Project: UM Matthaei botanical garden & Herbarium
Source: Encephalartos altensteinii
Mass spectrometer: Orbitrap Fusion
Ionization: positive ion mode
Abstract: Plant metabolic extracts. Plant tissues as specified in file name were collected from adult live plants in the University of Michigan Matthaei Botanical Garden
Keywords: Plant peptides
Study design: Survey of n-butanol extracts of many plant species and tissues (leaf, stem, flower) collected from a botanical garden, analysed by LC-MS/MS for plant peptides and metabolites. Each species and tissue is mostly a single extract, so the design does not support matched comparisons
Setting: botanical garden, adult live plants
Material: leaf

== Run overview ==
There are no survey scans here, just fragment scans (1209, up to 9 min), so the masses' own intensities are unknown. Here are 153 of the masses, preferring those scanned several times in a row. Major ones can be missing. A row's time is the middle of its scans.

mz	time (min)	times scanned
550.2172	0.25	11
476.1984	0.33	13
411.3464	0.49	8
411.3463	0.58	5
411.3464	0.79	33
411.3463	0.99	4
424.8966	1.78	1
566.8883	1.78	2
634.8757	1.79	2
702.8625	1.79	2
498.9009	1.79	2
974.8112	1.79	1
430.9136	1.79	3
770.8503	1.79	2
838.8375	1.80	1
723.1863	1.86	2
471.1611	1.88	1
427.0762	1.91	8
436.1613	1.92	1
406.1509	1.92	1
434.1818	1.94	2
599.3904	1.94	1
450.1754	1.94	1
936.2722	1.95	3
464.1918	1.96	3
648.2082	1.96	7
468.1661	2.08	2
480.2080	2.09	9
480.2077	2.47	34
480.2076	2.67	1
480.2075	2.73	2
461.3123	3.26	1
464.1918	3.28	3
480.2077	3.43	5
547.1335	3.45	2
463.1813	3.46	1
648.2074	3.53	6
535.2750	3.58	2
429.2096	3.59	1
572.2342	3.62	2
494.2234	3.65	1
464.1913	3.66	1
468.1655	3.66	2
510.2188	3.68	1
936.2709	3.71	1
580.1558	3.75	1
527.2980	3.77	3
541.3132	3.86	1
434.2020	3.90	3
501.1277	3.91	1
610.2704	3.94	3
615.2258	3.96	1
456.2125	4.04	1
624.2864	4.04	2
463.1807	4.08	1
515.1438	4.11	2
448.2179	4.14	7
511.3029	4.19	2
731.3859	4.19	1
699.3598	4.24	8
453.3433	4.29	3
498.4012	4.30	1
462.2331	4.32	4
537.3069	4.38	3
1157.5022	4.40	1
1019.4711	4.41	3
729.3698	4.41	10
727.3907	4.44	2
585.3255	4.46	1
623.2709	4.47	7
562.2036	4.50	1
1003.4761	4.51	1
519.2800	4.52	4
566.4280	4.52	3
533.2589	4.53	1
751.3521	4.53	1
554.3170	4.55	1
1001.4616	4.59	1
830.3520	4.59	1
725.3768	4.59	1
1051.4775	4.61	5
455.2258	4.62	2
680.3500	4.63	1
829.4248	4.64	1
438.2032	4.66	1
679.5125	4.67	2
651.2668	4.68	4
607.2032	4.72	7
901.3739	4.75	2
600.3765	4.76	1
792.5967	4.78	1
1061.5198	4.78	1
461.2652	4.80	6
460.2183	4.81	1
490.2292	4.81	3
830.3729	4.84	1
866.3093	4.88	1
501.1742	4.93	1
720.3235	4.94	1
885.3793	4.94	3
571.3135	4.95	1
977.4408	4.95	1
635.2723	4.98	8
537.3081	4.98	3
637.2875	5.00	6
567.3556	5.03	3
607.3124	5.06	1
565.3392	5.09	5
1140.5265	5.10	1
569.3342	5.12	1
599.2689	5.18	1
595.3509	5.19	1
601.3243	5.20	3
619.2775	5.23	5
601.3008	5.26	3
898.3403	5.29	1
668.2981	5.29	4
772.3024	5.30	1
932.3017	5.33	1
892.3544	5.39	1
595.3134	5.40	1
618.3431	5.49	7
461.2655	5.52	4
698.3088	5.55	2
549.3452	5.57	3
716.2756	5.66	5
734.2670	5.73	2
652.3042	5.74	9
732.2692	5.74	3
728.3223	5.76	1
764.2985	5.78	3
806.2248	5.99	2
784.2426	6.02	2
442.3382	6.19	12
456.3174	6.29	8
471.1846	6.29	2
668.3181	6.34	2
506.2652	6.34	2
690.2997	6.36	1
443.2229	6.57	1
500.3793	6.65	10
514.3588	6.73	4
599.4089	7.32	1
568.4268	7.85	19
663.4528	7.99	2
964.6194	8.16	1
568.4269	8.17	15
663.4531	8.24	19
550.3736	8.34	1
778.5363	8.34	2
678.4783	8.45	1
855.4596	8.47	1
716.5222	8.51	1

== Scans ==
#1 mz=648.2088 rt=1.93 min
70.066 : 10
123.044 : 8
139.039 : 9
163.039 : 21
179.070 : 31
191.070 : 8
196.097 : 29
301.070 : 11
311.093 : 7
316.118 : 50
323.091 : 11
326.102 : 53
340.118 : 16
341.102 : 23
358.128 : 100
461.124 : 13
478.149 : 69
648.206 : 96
Ion C34H34NO12+, likely [M+H]+ of C34H33NO12; structure open.
Annotated peaks: 70.066 C4H8N+; 123.044 C7H7O2+; 139.039 C7H7O3+; 163.039 C9H7O3+; 179.070 C10H11O3+; 191.070 C11H11O3+; 196.097 C10H14NO3+; 301.070 C16H13O6+; 311.093 C18H15O5+; 316.118 C17H18NO5+; 323.091 C19H15O5+; 326.102 C18H16NO5+; 340.118 C19H18NO5+; 341.102 C19H17O6+; 358.128 C19H20NO6+; 461.124 C26H21O8+ (C8H13NO4 lost); 478.149 C26H24NO8+ (C8H10O4 lost); 648.206 C34H34NO12+ (precursor)

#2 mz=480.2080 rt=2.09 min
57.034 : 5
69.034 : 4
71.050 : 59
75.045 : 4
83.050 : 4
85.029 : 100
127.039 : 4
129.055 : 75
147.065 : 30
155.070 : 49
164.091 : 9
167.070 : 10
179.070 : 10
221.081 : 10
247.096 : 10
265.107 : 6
Ion C20H34NO12+, likely [M+NH4]+ of C20H30O12; structure open.
Annotated peaks: 57.034 C3H5O+; 69.034 C4H5O+; 71.050 C4H7O+; 75.045 C3H7O2+; 83.050 C5H7O+; 85.029 C4H5O2+; 127.039 C6H7O3+; 129.055 C6H9O3+; 147.065 C6H11O4+; 155.070 C8H11O3+; 164.091 C6H14NO4+; 167.070 C9H11O3+; 179.070 C10H11O3+; 221.081 C12H13O4+; 247.096 C14H15O4+
Possible structures for C20H30O12 [M+NH4]+ (probability): COc1ccc(OC2OC(COC3OC(C)C(O)C(O)C3O)C(O)C(O)C2O)cc1OC (0.11); COc1ccc(OC2OC(CO)C(O)C(O)C2OC2OC(C)C(O)C(O)C2O)cc1OC (in silico) (0.07); COc1ccc(OC2OC(COC3OC(C)C(O)C(O)C3O)C(O)C(O)C2O)c(OC)c1 (in silico) (0.03); something else (0.79)

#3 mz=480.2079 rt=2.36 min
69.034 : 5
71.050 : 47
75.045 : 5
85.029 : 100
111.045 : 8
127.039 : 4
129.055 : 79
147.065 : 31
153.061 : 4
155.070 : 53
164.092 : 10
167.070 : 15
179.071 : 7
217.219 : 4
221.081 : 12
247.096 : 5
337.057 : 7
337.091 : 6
Ion C20H34NO12+, likely [M+NH4]+ of C20H30O12; structure open. Class: Organooxygen compounds.
Annotated peaks: 69.034 C4H5O+; 71.050 C4H7O+; 75.045 C3H7O2+; 85.029 C4H5O2+; 111.045 C6H7O2+; 127.039 C6H7O3+; 129.055 C6H9O3+; 147.065 C6H11O4+; 155.070 C8H11O3+; 164.092 C6H14NO4+; 167.070 C9H11O3+; 179.071 C10H11O3+; 221.081 C12H13O4+; 247.096 C14H15O4+
Possible structures for C20H30O12 [M+NH4]+ (probability): COc1ccc(OC2OC(COC3OC(C)C(O)C(O)C3O)C(O)C(O)C2O)cc1OC (0.11); COc1ccc(OC2OC(CO)C(O)C(O)C2OC2OC(C)C(O)C(O)C2O)cc1OC (in silico) (0.07); COc1ccc(OC2OC(COC3OC(C)C(O)C(O)C3O)C(O)C(O)C2O)c(OC)c1 (in silico) (0.03); something else (0.79)

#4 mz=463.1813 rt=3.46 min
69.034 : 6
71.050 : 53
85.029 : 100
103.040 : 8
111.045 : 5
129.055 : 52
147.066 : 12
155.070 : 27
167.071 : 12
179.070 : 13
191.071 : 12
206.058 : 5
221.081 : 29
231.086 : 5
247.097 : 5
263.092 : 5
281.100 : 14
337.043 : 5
Likely Forsythoside E, CC1OC(OCC2OC(OCCc3ccc(O)c(O)c3)C(O)C(O)C2O)C(O)C(O)C1O or a close isomer (C20H30O12, [M+H]+). Class: Organooxygen compounds.
Annotated peaks: 69.034 C4H5O+; 71.050 C4H7O+; 85.029 C4H5O2+; 103.040 C4H7O3+; 111.045 C6H7O2+; 129.055 C6H9O3+; 147.066 C6H11O4+; 155.070 C8H11O3+; 167.071 C9H11O3+; 179.070 C10H11O3+; 191.071 C11H11O3+; 221.081 C12H13O4+; 231.086 C10H15O6+; 247.097 C14H15O4+

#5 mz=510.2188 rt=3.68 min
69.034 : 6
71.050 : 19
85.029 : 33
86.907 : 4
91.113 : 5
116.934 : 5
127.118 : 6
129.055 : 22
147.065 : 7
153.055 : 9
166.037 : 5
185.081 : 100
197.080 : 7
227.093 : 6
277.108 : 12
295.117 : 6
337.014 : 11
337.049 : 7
Tentatively COc1cc(OC2OC(CO)C(O)C(O)C2OC2OC(C)C(O)C(O)C2O)cc(OC)c1OC or a related isomer (C21H32O13, [M+NH4]+).
Annotated peaks: 69.034 C4H5O+; 71.050 C4H7O+; 85.029 C4H5O2+; 129.055 C6H9O3+; 147.065 C6H11O4+; 153.055 C8H9O3+; 185.081 C9H13O4+; 197.080 C10H13O4+; 277.108 C15H17O5+

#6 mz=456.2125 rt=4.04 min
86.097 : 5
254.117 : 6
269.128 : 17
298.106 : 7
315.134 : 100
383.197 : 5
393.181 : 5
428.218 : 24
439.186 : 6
Tentatively Renieramide, CC(C)CC1NC(=O)C(N)Cc2ccc(O)c(c2)Oc2ccc(cc2)CC(C(=O)O)NC1=O or a related isomer (C24H29N3O6, [M+H]+).
Annotated peaks: 86.097 C5H12N+; 254.117 C16H16NO2+; 269.128 C16H17N2O2+ (C8H13NO4 lost); 298.106 C17H16NO4+ (C7H14N2O2 lost); 315.134 C17H19N2O4+ (C7H11NO2 lost); 383.197 C22H27N2O4+ (C2H3NO2 lost); 393.181 C23H25N2O4+ (CH5NO2 lost); 428.218 C23H30N3O5+ (CO lost); 439.186 C24H27N2O6+ (NH3 lost)

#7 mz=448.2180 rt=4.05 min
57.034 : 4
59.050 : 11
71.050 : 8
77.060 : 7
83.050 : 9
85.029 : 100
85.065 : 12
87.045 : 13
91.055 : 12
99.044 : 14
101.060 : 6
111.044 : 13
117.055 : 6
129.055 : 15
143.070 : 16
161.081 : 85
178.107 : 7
Ion C20H34NO10+, likely [M+NH4]+ of C20H30O10; structure open.
Annotated peaks: 57.034 C3H5O+; 59.050 C3H7O+; 71.050 C4H7O+; 77.060 C3H9O2+; 83.050 C5H7O+; 85.029 C4H5O2+; 85.065 C5H9O+; 87.045 C4H7O2+; 91.055 C7H7+; 99.044 C5H7O2+; 101.060 C5H9O2+; 111.044 C6H7O2+; 117.055 C5H9O3+; 129.055 C6H9O3+; 143.070 C7H11O3+; 161.081 C7H13O4+; 178.107 C7H16NO4+

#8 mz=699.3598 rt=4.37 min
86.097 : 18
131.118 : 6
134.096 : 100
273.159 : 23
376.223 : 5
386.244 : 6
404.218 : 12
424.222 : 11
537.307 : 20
Ion C36H51N4O10+, likely [M+H]+ of C36H50N4O10; structure open.
Annotated peaks: 86.097 C5H12N+; 131.118 C6H15N2O+; 134.096 C9H12N+; 273.159 C16H21N2O2+; 376.223 C20H30N3O4+; 386.244 C22H32N3O3+; 404.218 C21H30N3O5+; 424.222 C24H30N3O4+

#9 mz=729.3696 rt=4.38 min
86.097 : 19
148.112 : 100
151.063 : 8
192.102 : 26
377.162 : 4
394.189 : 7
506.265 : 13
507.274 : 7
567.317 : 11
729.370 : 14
Ion C37H53N4O11+, likely [M+H]+ of C37H52N4O11; structure open.
Annotated peaks: 86.097 C5H12N+; 148.112 C10H14N+; 192.102 C11H14NO2+; 506.265 C29H36N3O5+; 507.274 C31H39O6+; 729.370 C37H53N4O11+ (precursor)

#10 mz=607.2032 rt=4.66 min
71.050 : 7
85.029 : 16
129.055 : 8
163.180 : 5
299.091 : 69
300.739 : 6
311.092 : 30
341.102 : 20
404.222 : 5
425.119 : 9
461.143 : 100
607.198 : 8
Likely embinin, COc1ccc(-c2cc(=O)c3c(O)c(C4OC(CO)C(O)C(O)C4OC4OC(C)C(O)C(O)C4O)c(OC)cc3o2)cc1 or a close isomer (C29H34O14, [M+H]+).
Annotated peaks: 71.050 C4H7O+; 85.029 C4H5O2+; 129.055 C6H9O3+; 299.091 C17H15O5+; 311.092 C18H15O5+; 341.102 C19H17O6+; 461.143 C23H25O10+ (C6H10O4 lost); 607.198 C29H35O14+ (precursor)

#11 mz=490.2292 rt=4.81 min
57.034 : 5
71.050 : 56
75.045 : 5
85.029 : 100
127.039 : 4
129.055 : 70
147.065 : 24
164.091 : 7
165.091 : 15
Tentatively Eugenol rutinoside, C=CCc1ccc(OC2OC(COC3OC(C)C(O)C(O)C3O)C(O)C(O)C2O)c(OC)c1 or a related isomer (C22H32O11, [M+NH4]+).
Annotated peaks: 57.034 C3H5O+; 71.050 C4H7O+; 75.045 C3H7O2+; 85.029 C4H5O2+; 127.039 C6H7O3+; 129.055 C6H9O3+; 147.065 C6H11O4+; 164.091 C6H14NO4+; 165.091 C10H13O2+
Possible structures for C22H32O11 [M+NH4]+ (probability): Eugenol rutinoside, C=CCc1ccc(OC2OC(COC3OC(C)C(O)C(O)C3O)C(O)C(O)C2O)c(OC)c1 (0.35); something else (0.65)

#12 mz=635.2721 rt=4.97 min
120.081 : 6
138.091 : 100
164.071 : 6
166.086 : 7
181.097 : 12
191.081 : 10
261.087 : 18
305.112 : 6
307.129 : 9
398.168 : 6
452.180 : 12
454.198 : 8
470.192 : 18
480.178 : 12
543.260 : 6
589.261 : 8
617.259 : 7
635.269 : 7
Ion C33H39N4O9+, likely [M+H]+ of C33H38N4O9; structure open. Class: Tetrapyrroles and derivatives.
Annotated peaks: 120.081 C8H10N+; 138.091 C8H12NO+; 164.071 C9H10NO2+; 166.086 C9H12NO2+; 181.097 C9H13N2O2+; 191.081 C10H11N2O2+; 261.087 C13H13N2O4+; 307.129 C15H19N2O5+; 452.180 C21H28N2O9+•; 454.198 C24H28N3O6+ (C9H11NO3 lost); 470.192 C24H28N3O7+ (C9H11NO2 lost); 480.178 C25H26N3O7+ (C8H13NO2 lost); 617.259 C33H37N4O8+ (H2O lost); 635.269 C33H39N4O9+ (precursor)

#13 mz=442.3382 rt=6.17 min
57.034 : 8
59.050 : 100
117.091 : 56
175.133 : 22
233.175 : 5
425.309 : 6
Likely PPG (7), CC(O)COC(C)COC(C)COC(C)COC(C)COC(C)COC(C)CO (C21H44O8, [M+NH4]+). Class: Organooxygen compounds.
Annotated peaks: 57.034 C3H5O+; 59.050 C3H7O+; 117.091 C6H13O2+; 175.133 C9H19O3+; 233.175 C12H25O4+
Possible structures for C21H44O8 [M+NH4]+ (probability): PPG (7), CC(O)COC(C)COC(C)COC(C)COC(C)COC(C)COC(C)CO (0.86); CC(O)COCC(C)OCC(C)OCC(C)OCC(C)OCC(C)OCC(C)O (0.03); something else (0.11)

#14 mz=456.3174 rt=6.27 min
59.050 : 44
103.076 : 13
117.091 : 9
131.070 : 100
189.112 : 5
Ion C21H46NO9+, likely [M+NH4]+ of C21H42O9; structure open.
Annotated peaks: 59.050 C3H7O+; 103.076 C5H11O2+; 117.091 C6H13O2+; 131.070 C6H11O3+; 189.112 C9H17O4+
Possible structures for C21H42O9 [M+NH4]+ (probability): CC(O)COC(C)COC(C)COC(C)COC(C)COC(C)COC(C)C(=O)O (in silico) (0.15); CC(O)COC(C)COC(C)COC(C)COC(C)COC(C)COCCC(=O)O (0.05); something else (0.80)

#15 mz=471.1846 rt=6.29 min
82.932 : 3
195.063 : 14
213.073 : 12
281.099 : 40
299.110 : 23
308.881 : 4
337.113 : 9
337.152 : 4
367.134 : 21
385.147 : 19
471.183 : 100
Likely CC(O)CC(=O)OC(C)CC(=O)OC(C)CC(=O)OC(C)CC(=O)OC(C)CC(=O)O (C20H32O11, [M+Na]+).
Annotated peaks: 195.063 C8H12NaO4+; 213.073 C8H14NaO5+; 281.099 C12H18NaO6+ (C8H14O5 lost); 299.110 C12H20NaO7+ (C8H12O4 lost); 337.113 C13H21O10+ (C7H11NaO lost); 385.147 C16H26NaO9+ (C4H6O2 lost); 471.183 C20H32NaO11+ (precursor)
Possible structures for C20H32O11 [M+Na]+ (probability): CC(O)CC(=O)OC(C)CC(=O)OC(C)CC(=O)OC(C)CC(=O)OC(C)CC(=O)O (0.78); something else (0.22)

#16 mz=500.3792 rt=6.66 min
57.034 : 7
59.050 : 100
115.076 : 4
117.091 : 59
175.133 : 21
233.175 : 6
Likely PPG (8), CC(O)COC(C)COC(C)COC(C)COC(C)COC(C)COC(C)COC(C)CO (C24H50O9, [M+NH4]+).
Annotated peaks: 57.034 C3H5O+; 59.050 C3H7O+; 115.076 C6H11O2+; 117.091 C6H13O2+; 175.133 C9H19O3+; 233.175 C12H25O4+
Possible structures for C24H50O9 [M+NH4]+ (probability): PPG (8), CC(O)COC(C)COC(C)COC(C)COC(C)COC(C)COC(C)COC(C)CO (0.72); CC(O)COC(C)COC(C)COC(C)COCC(C)OCC(C)OCC(C)OCC(C)O (0.06); something else (0.22)

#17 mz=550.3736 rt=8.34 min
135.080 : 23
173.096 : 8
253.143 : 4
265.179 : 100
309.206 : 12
Tentatively CCCCOCCOCC(O)COc1ccc(C(C)(C)c2ccc(OCC(O)COCCCC)cc2)cc1 (C31H48O7, [M+NH4]+). Class: Benzene and substituted derivatives.
Annotated peaks: 135.080 C9H11O+; 173.096 C12H13O+; 253.143 C14H21O4+; 265.179 C16H25O3+; 309.206 C18H29O4+
Possible structures for C31H48O7 [M+NH4]+ (probability): CCCCOCCOCC(O)COc1ccc(C(C)(C)c2ccc(OCC(O)COCCCC)cc2)cc1 (0.65); CC(C)COCCOCC(O)COc1ccc(C(C)(C)c2ccc(OCC(O)COCC(C)C)cc2)cc1 (in silico) (0.03); something else (0.32)

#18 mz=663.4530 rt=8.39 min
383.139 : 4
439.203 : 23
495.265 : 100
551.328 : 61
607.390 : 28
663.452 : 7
[M+H]+ of Tris(2,4-di-tert-butylphenyl)phosphate (C42H63O4P); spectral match. CC(C)(C)c1ccc(OP(=O)(Oc2ccc(C(C)(C)C)cc2C(C)(C)C)Oc2ccc(C(C)(C)C)cc2C(C)(C)C)c(C(C)(C)C)c1.
Annotated peaks: 439.203 C26H32O4P+; 495.265 C30H40O4P+ (C12H24 lost); 551.328 C34H48O4P+ (C8H16 lost); 607.390 C38H56O4P+ (C4H8 lost); 663.452 C42H64O4P+ (precursor)

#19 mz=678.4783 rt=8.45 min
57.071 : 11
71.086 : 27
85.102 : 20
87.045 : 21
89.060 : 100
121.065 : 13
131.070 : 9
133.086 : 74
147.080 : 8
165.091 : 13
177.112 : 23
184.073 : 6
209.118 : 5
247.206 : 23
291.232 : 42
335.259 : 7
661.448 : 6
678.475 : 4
Tentatively CCCCCCCCCc1ccc(OCCOCCOCCOCCOCCOCCOCCOCCOCCOCCO)cc1 or a related isomer (C35H64O11, [M+NH4]+).
Annotated peaks: 57.071 C4H9+; 71.086 C5H11+; 85.102 C6H13+; 87.045 C4H7O2+; 89.060 C4H9O2+; 121.065 C8H9O+; 131.070 C6H11O3+; 133.086 C6H13O3+; 147.080 C10H11O+; 165.091 C10H13O2+; 177.112 C8H17O4+; 209.118 C12H17O3+; 247.206 C17H27O+; 291.232 C19H31O2+; 335.259 C21H35O3+; 678.475 C35H68NO11+ (precursor)
Possible structures for C35H64O11 [M+NH4]+ (probability): CCCCCCCCCc1ccc(OCCOCCOCCOCCOCCOCCOCCOCCOCCOCCO)cc1 (0.18); CCCCCCC(C)(C)c1ccc(OCCOCCOCCOCCOCCOCCOCCOCCOCCOCCO)cc1 (0.14); CC(C)CC(C)CC(C)c1ccc(OCCOCCOCCOCCOCCOCCOCCOCCOCCOCCO)cc1 (0.06); something else (0.62)

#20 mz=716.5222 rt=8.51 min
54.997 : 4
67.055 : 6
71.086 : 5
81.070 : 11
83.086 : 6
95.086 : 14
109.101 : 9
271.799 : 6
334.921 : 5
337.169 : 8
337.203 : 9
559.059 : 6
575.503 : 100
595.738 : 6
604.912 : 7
PE 34:2, C39H74NO8P, [M+H]+; phosphatidylethanolamine by its class-specific fragments. Sum composition; the individual chains are not resolved.
Annotated peaks: 67.055 C5H7+; 71.086 C5H11+; 81.070 C6H9+; 83.086 C6H11+; 95.086 C7H11+; 109.101 C8H13+; 575.503 C37H67O4+ (C2H8NO4P lost)

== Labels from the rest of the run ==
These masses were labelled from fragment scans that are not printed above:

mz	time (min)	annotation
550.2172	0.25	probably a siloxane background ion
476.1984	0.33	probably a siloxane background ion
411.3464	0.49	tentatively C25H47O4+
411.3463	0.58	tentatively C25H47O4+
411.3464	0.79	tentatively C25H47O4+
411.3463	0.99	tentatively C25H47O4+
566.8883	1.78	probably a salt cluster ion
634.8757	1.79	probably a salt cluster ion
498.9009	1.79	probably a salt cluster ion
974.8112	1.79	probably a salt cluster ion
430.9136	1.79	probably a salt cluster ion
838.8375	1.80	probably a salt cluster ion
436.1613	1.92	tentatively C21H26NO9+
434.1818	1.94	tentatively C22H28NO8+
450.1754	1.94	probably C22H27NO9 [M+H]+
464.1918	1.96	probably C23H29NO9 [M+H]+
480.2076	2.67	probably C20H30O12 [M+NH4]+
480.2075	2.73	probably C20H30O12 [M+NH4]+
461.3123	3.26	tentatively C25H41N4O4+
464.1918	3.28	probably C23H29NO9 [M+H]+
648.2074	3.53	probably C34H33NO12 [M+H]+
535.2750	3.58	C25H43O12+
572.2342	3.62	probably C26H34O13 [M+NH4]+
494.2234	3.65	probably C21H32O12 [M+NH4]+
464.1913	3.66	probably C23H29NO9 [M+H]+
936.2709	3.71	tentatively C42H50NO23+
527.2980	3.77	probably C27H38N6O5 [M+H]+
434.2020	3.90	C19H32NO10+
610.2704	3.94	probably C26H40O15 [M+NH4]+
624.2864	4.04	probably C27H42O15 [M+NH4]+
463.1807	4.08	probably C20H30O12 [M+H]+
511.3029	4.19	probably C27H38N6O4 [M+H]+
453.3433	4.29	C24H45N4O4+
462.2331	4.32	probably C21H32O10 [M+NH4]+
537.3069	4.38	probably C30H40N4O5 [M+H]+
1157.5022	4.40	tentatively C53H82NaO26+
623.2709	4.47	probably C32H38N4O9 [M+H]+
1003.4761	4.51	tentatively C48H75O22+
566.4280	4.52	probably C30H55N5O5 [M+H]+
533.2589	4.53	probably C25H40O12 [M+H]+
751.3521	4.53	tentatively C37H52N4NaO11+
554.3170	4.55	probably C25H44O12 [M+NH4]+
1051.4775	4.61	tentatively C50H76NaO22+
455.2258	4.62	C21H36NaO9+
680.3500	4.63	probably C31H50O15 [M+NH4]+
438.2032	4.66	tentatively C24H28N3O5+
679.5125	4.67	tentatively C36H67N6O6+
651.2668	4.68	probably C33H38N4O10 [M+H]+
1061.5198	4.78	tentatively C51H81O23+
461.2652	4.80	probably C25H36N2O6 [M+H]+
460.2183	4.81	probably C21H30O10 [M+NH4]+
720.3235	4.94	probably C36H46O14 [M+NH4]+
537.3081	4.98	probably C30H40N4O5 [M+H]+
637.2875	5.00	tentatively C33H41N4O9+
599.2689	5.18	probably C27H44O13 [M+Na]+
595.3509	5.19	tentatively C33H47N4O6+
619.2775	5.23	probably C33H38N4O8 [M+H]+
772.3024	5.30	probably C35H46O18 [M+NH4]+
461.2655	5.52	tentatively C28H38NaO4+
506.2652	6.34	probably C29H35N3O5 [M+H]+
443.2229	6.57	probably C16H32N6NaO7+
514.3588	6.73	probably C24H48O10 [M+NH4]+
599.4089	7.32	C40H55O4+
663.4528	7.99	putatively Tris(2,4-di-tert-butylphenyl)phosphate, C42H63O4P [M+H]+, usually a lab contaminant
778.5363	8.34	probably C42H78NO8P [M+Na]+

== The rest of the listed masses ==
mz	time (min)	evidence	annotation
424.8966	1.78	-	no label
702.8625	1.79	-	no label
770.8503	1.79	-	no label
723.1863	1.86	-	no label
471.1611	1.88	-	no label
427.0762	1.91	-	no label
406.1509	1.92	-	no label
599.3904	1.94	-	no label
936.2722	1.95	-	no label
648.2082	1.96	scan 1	probably C34H33NO12 [M+H]+
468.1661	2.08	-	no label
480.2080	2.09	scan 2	probably C20H30O12 [M+NH4]+
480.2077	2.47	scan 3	probably C20H30O12 [M+NH4]+
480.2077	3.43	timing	probably [M+NH4]+ of the molecule that gives 463.1813 (likely Forsythoside E or an isomer)
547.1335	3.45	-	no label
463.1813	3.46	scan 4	likely Forsythoside E or an isomer, C20H30O12 [M+H]+
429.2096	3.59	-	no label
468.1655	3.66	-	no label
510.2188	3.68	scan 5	tentatively COc1cc(OC2OC(CO)C(O)C(O)C2OC2OC(C)C(O)C(O)C2O)cc(OC)c1OC or an isomer, C21H32O13 [M+NH4]+
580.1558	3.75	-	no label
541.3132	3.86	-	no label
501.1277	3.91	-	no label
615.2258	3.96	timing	probably [M+Na]+ of the molecule that gives 610.2704 (C26H40O15)
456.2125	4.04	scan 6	tentatively Renieramide or an isomer, C24H29N3O6 [M+H]+
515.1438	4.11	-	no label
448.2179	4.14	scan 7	probably C20H30O10 [M+NH4]+
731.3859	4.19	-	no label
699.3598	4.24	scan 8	probably C36H50N4O10 [M+H]+
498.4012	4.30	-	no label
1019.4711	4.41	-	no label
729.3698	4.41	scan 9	probably C37H52N4O11 [M+H]+
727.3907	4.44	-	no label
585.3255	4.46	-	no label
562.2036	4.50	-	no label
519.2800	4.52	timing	probably [M+H-H2O]+ of the molecule that gives 554.3170 (C25H44O12)
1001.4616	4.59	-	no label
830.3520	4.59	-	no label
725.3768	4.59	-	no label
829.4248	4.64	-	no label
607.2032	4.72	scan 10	likely embinin or an isomer, C29H34O14 [M+H]+
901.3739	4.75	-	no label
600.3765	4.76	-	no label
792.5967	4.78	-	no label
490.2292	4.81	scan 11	tentatively Eugenol rutinoside or an isomer, C22H32O11 [M+NH4]+
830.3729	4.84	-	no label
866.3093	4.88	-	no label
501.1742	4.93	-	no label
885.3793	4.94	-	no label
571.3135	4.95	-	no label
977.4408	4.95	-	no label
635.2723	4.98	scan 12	probably C33H38N4O9 [M+H]+
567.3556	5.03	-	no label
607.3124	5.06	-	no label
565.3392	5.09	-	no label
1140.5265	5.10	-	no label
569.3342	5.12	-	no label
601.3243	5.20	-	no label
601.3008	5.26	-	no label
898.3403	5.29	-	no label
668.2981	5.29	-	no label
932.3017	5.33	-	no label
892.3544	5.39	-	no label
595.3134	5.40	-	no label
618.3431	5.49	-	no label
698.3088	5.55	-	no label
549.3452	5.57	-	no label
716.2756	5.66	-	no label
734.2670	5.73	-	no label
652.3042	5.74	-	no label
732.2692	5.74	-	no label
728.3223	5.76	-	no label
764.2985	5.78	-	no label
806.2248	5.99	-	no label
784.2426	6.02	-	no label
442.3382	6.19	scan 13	likely PPG (7), C21H44O8 [M+NH4]+, usually a lab contaminant
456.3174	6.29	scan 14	probably C21H42O9 [M+NH4]+
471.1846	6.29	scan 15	likely CC(O)CC(=O)OC(C)CC(=O)OC(C)CC(=O)OC(C)CC(=O)OC(C)CC(=O)O, C20H32O11 [M+Na]+
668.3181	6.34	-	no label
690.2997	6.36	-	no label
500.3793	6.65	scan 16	likely PPG (8), C24H50O9 [M+NH4]+, usually a lab contaminant
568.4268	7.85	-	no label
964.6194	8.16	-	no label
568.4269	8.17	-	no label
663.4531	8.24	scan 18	putatively Tris(2,4-di-tert-butylphenyl)phosphate, C42H63O4P [M+H]+, usually a lab contaminant
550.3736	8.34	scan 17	tentatively CCCCOCCOCC(O)COc1ccc(C(C)(C)c2ccc(OCC(O)COCCCC)cc2)cc1, C31H48O7 [M+NH4]+, usually a lab contaminant
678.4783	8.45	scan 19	tentatively CCCCCCCCCc1ccc(OCCOCCOCCOCCOCCOCCOCCOCCOCCOCCO)cc1 or an isomer, C35H64O11 [M+NH4]+, usually a lab contaminant
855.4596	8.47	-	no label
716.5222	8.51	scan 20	PE 34:2, C39H74NO8P [M+H]+

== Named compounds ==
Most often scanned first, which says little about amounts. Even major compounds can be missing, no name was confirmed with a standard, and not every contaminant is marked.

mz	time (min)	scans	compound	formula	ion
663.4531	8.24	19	putatively Tris(2,4-di-tert-butylphenyl)phosphate, usually a lab contaminant	C42H63O4P	[M+H]+
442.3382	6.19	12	likely PPG (7), usually a lab contaminant	C21H44O8	[M+NH4]+
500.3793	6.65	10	likely PPG (8), usually a lab contaminant	C24H50O9	[M+NH4]+
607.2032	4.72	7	likely embinin or an isomer	C29H34O14	[M+H]+
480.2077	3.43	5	likely Forsythoside E or an isomer	C20H30O12	probably [M+NH4]+
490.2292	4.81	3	tentatively Eugenol rutinoside or an isomer	C22H32O11	[M+NH4]+
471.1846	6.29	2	likely CC(O)CC(=O)OC(C)CC(=O)OC(C)CC(=O)OC(C)CC(=O)OC(C)CC(=O)O	C20H32O11	[M+Na]+
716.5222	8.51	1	PE 34:2	C39H74NO8P	[M+H]+
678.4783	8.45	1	tentatively CCCCCCCCCc1ccc(OCCOCCOCCOCCOCCOCCOCCOCCOCCOCCO)cc1 or an isomer, usually a lab contaminant	C35H64O11	[M+NH4]+
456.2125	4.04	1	tentatively Renieramide or an isomer	C24H29N3O6	[M+H]+
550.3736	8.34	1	tentatively CCCCOCCOCC(O)COc1ccc(C(C)(C)c2ccc(OCC(O)COCCCC)cc2)cc1, usually a lab contaminant	C31H48O7	[M+NH4]+
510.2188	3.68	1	tentatively COc1cc(OC2OC(CO)C(O)C(O)C2OC2OC(C)C(O)C(O)C2O)cc(OC)c1OC or an isomer	C21H32O13	[M+NH4]+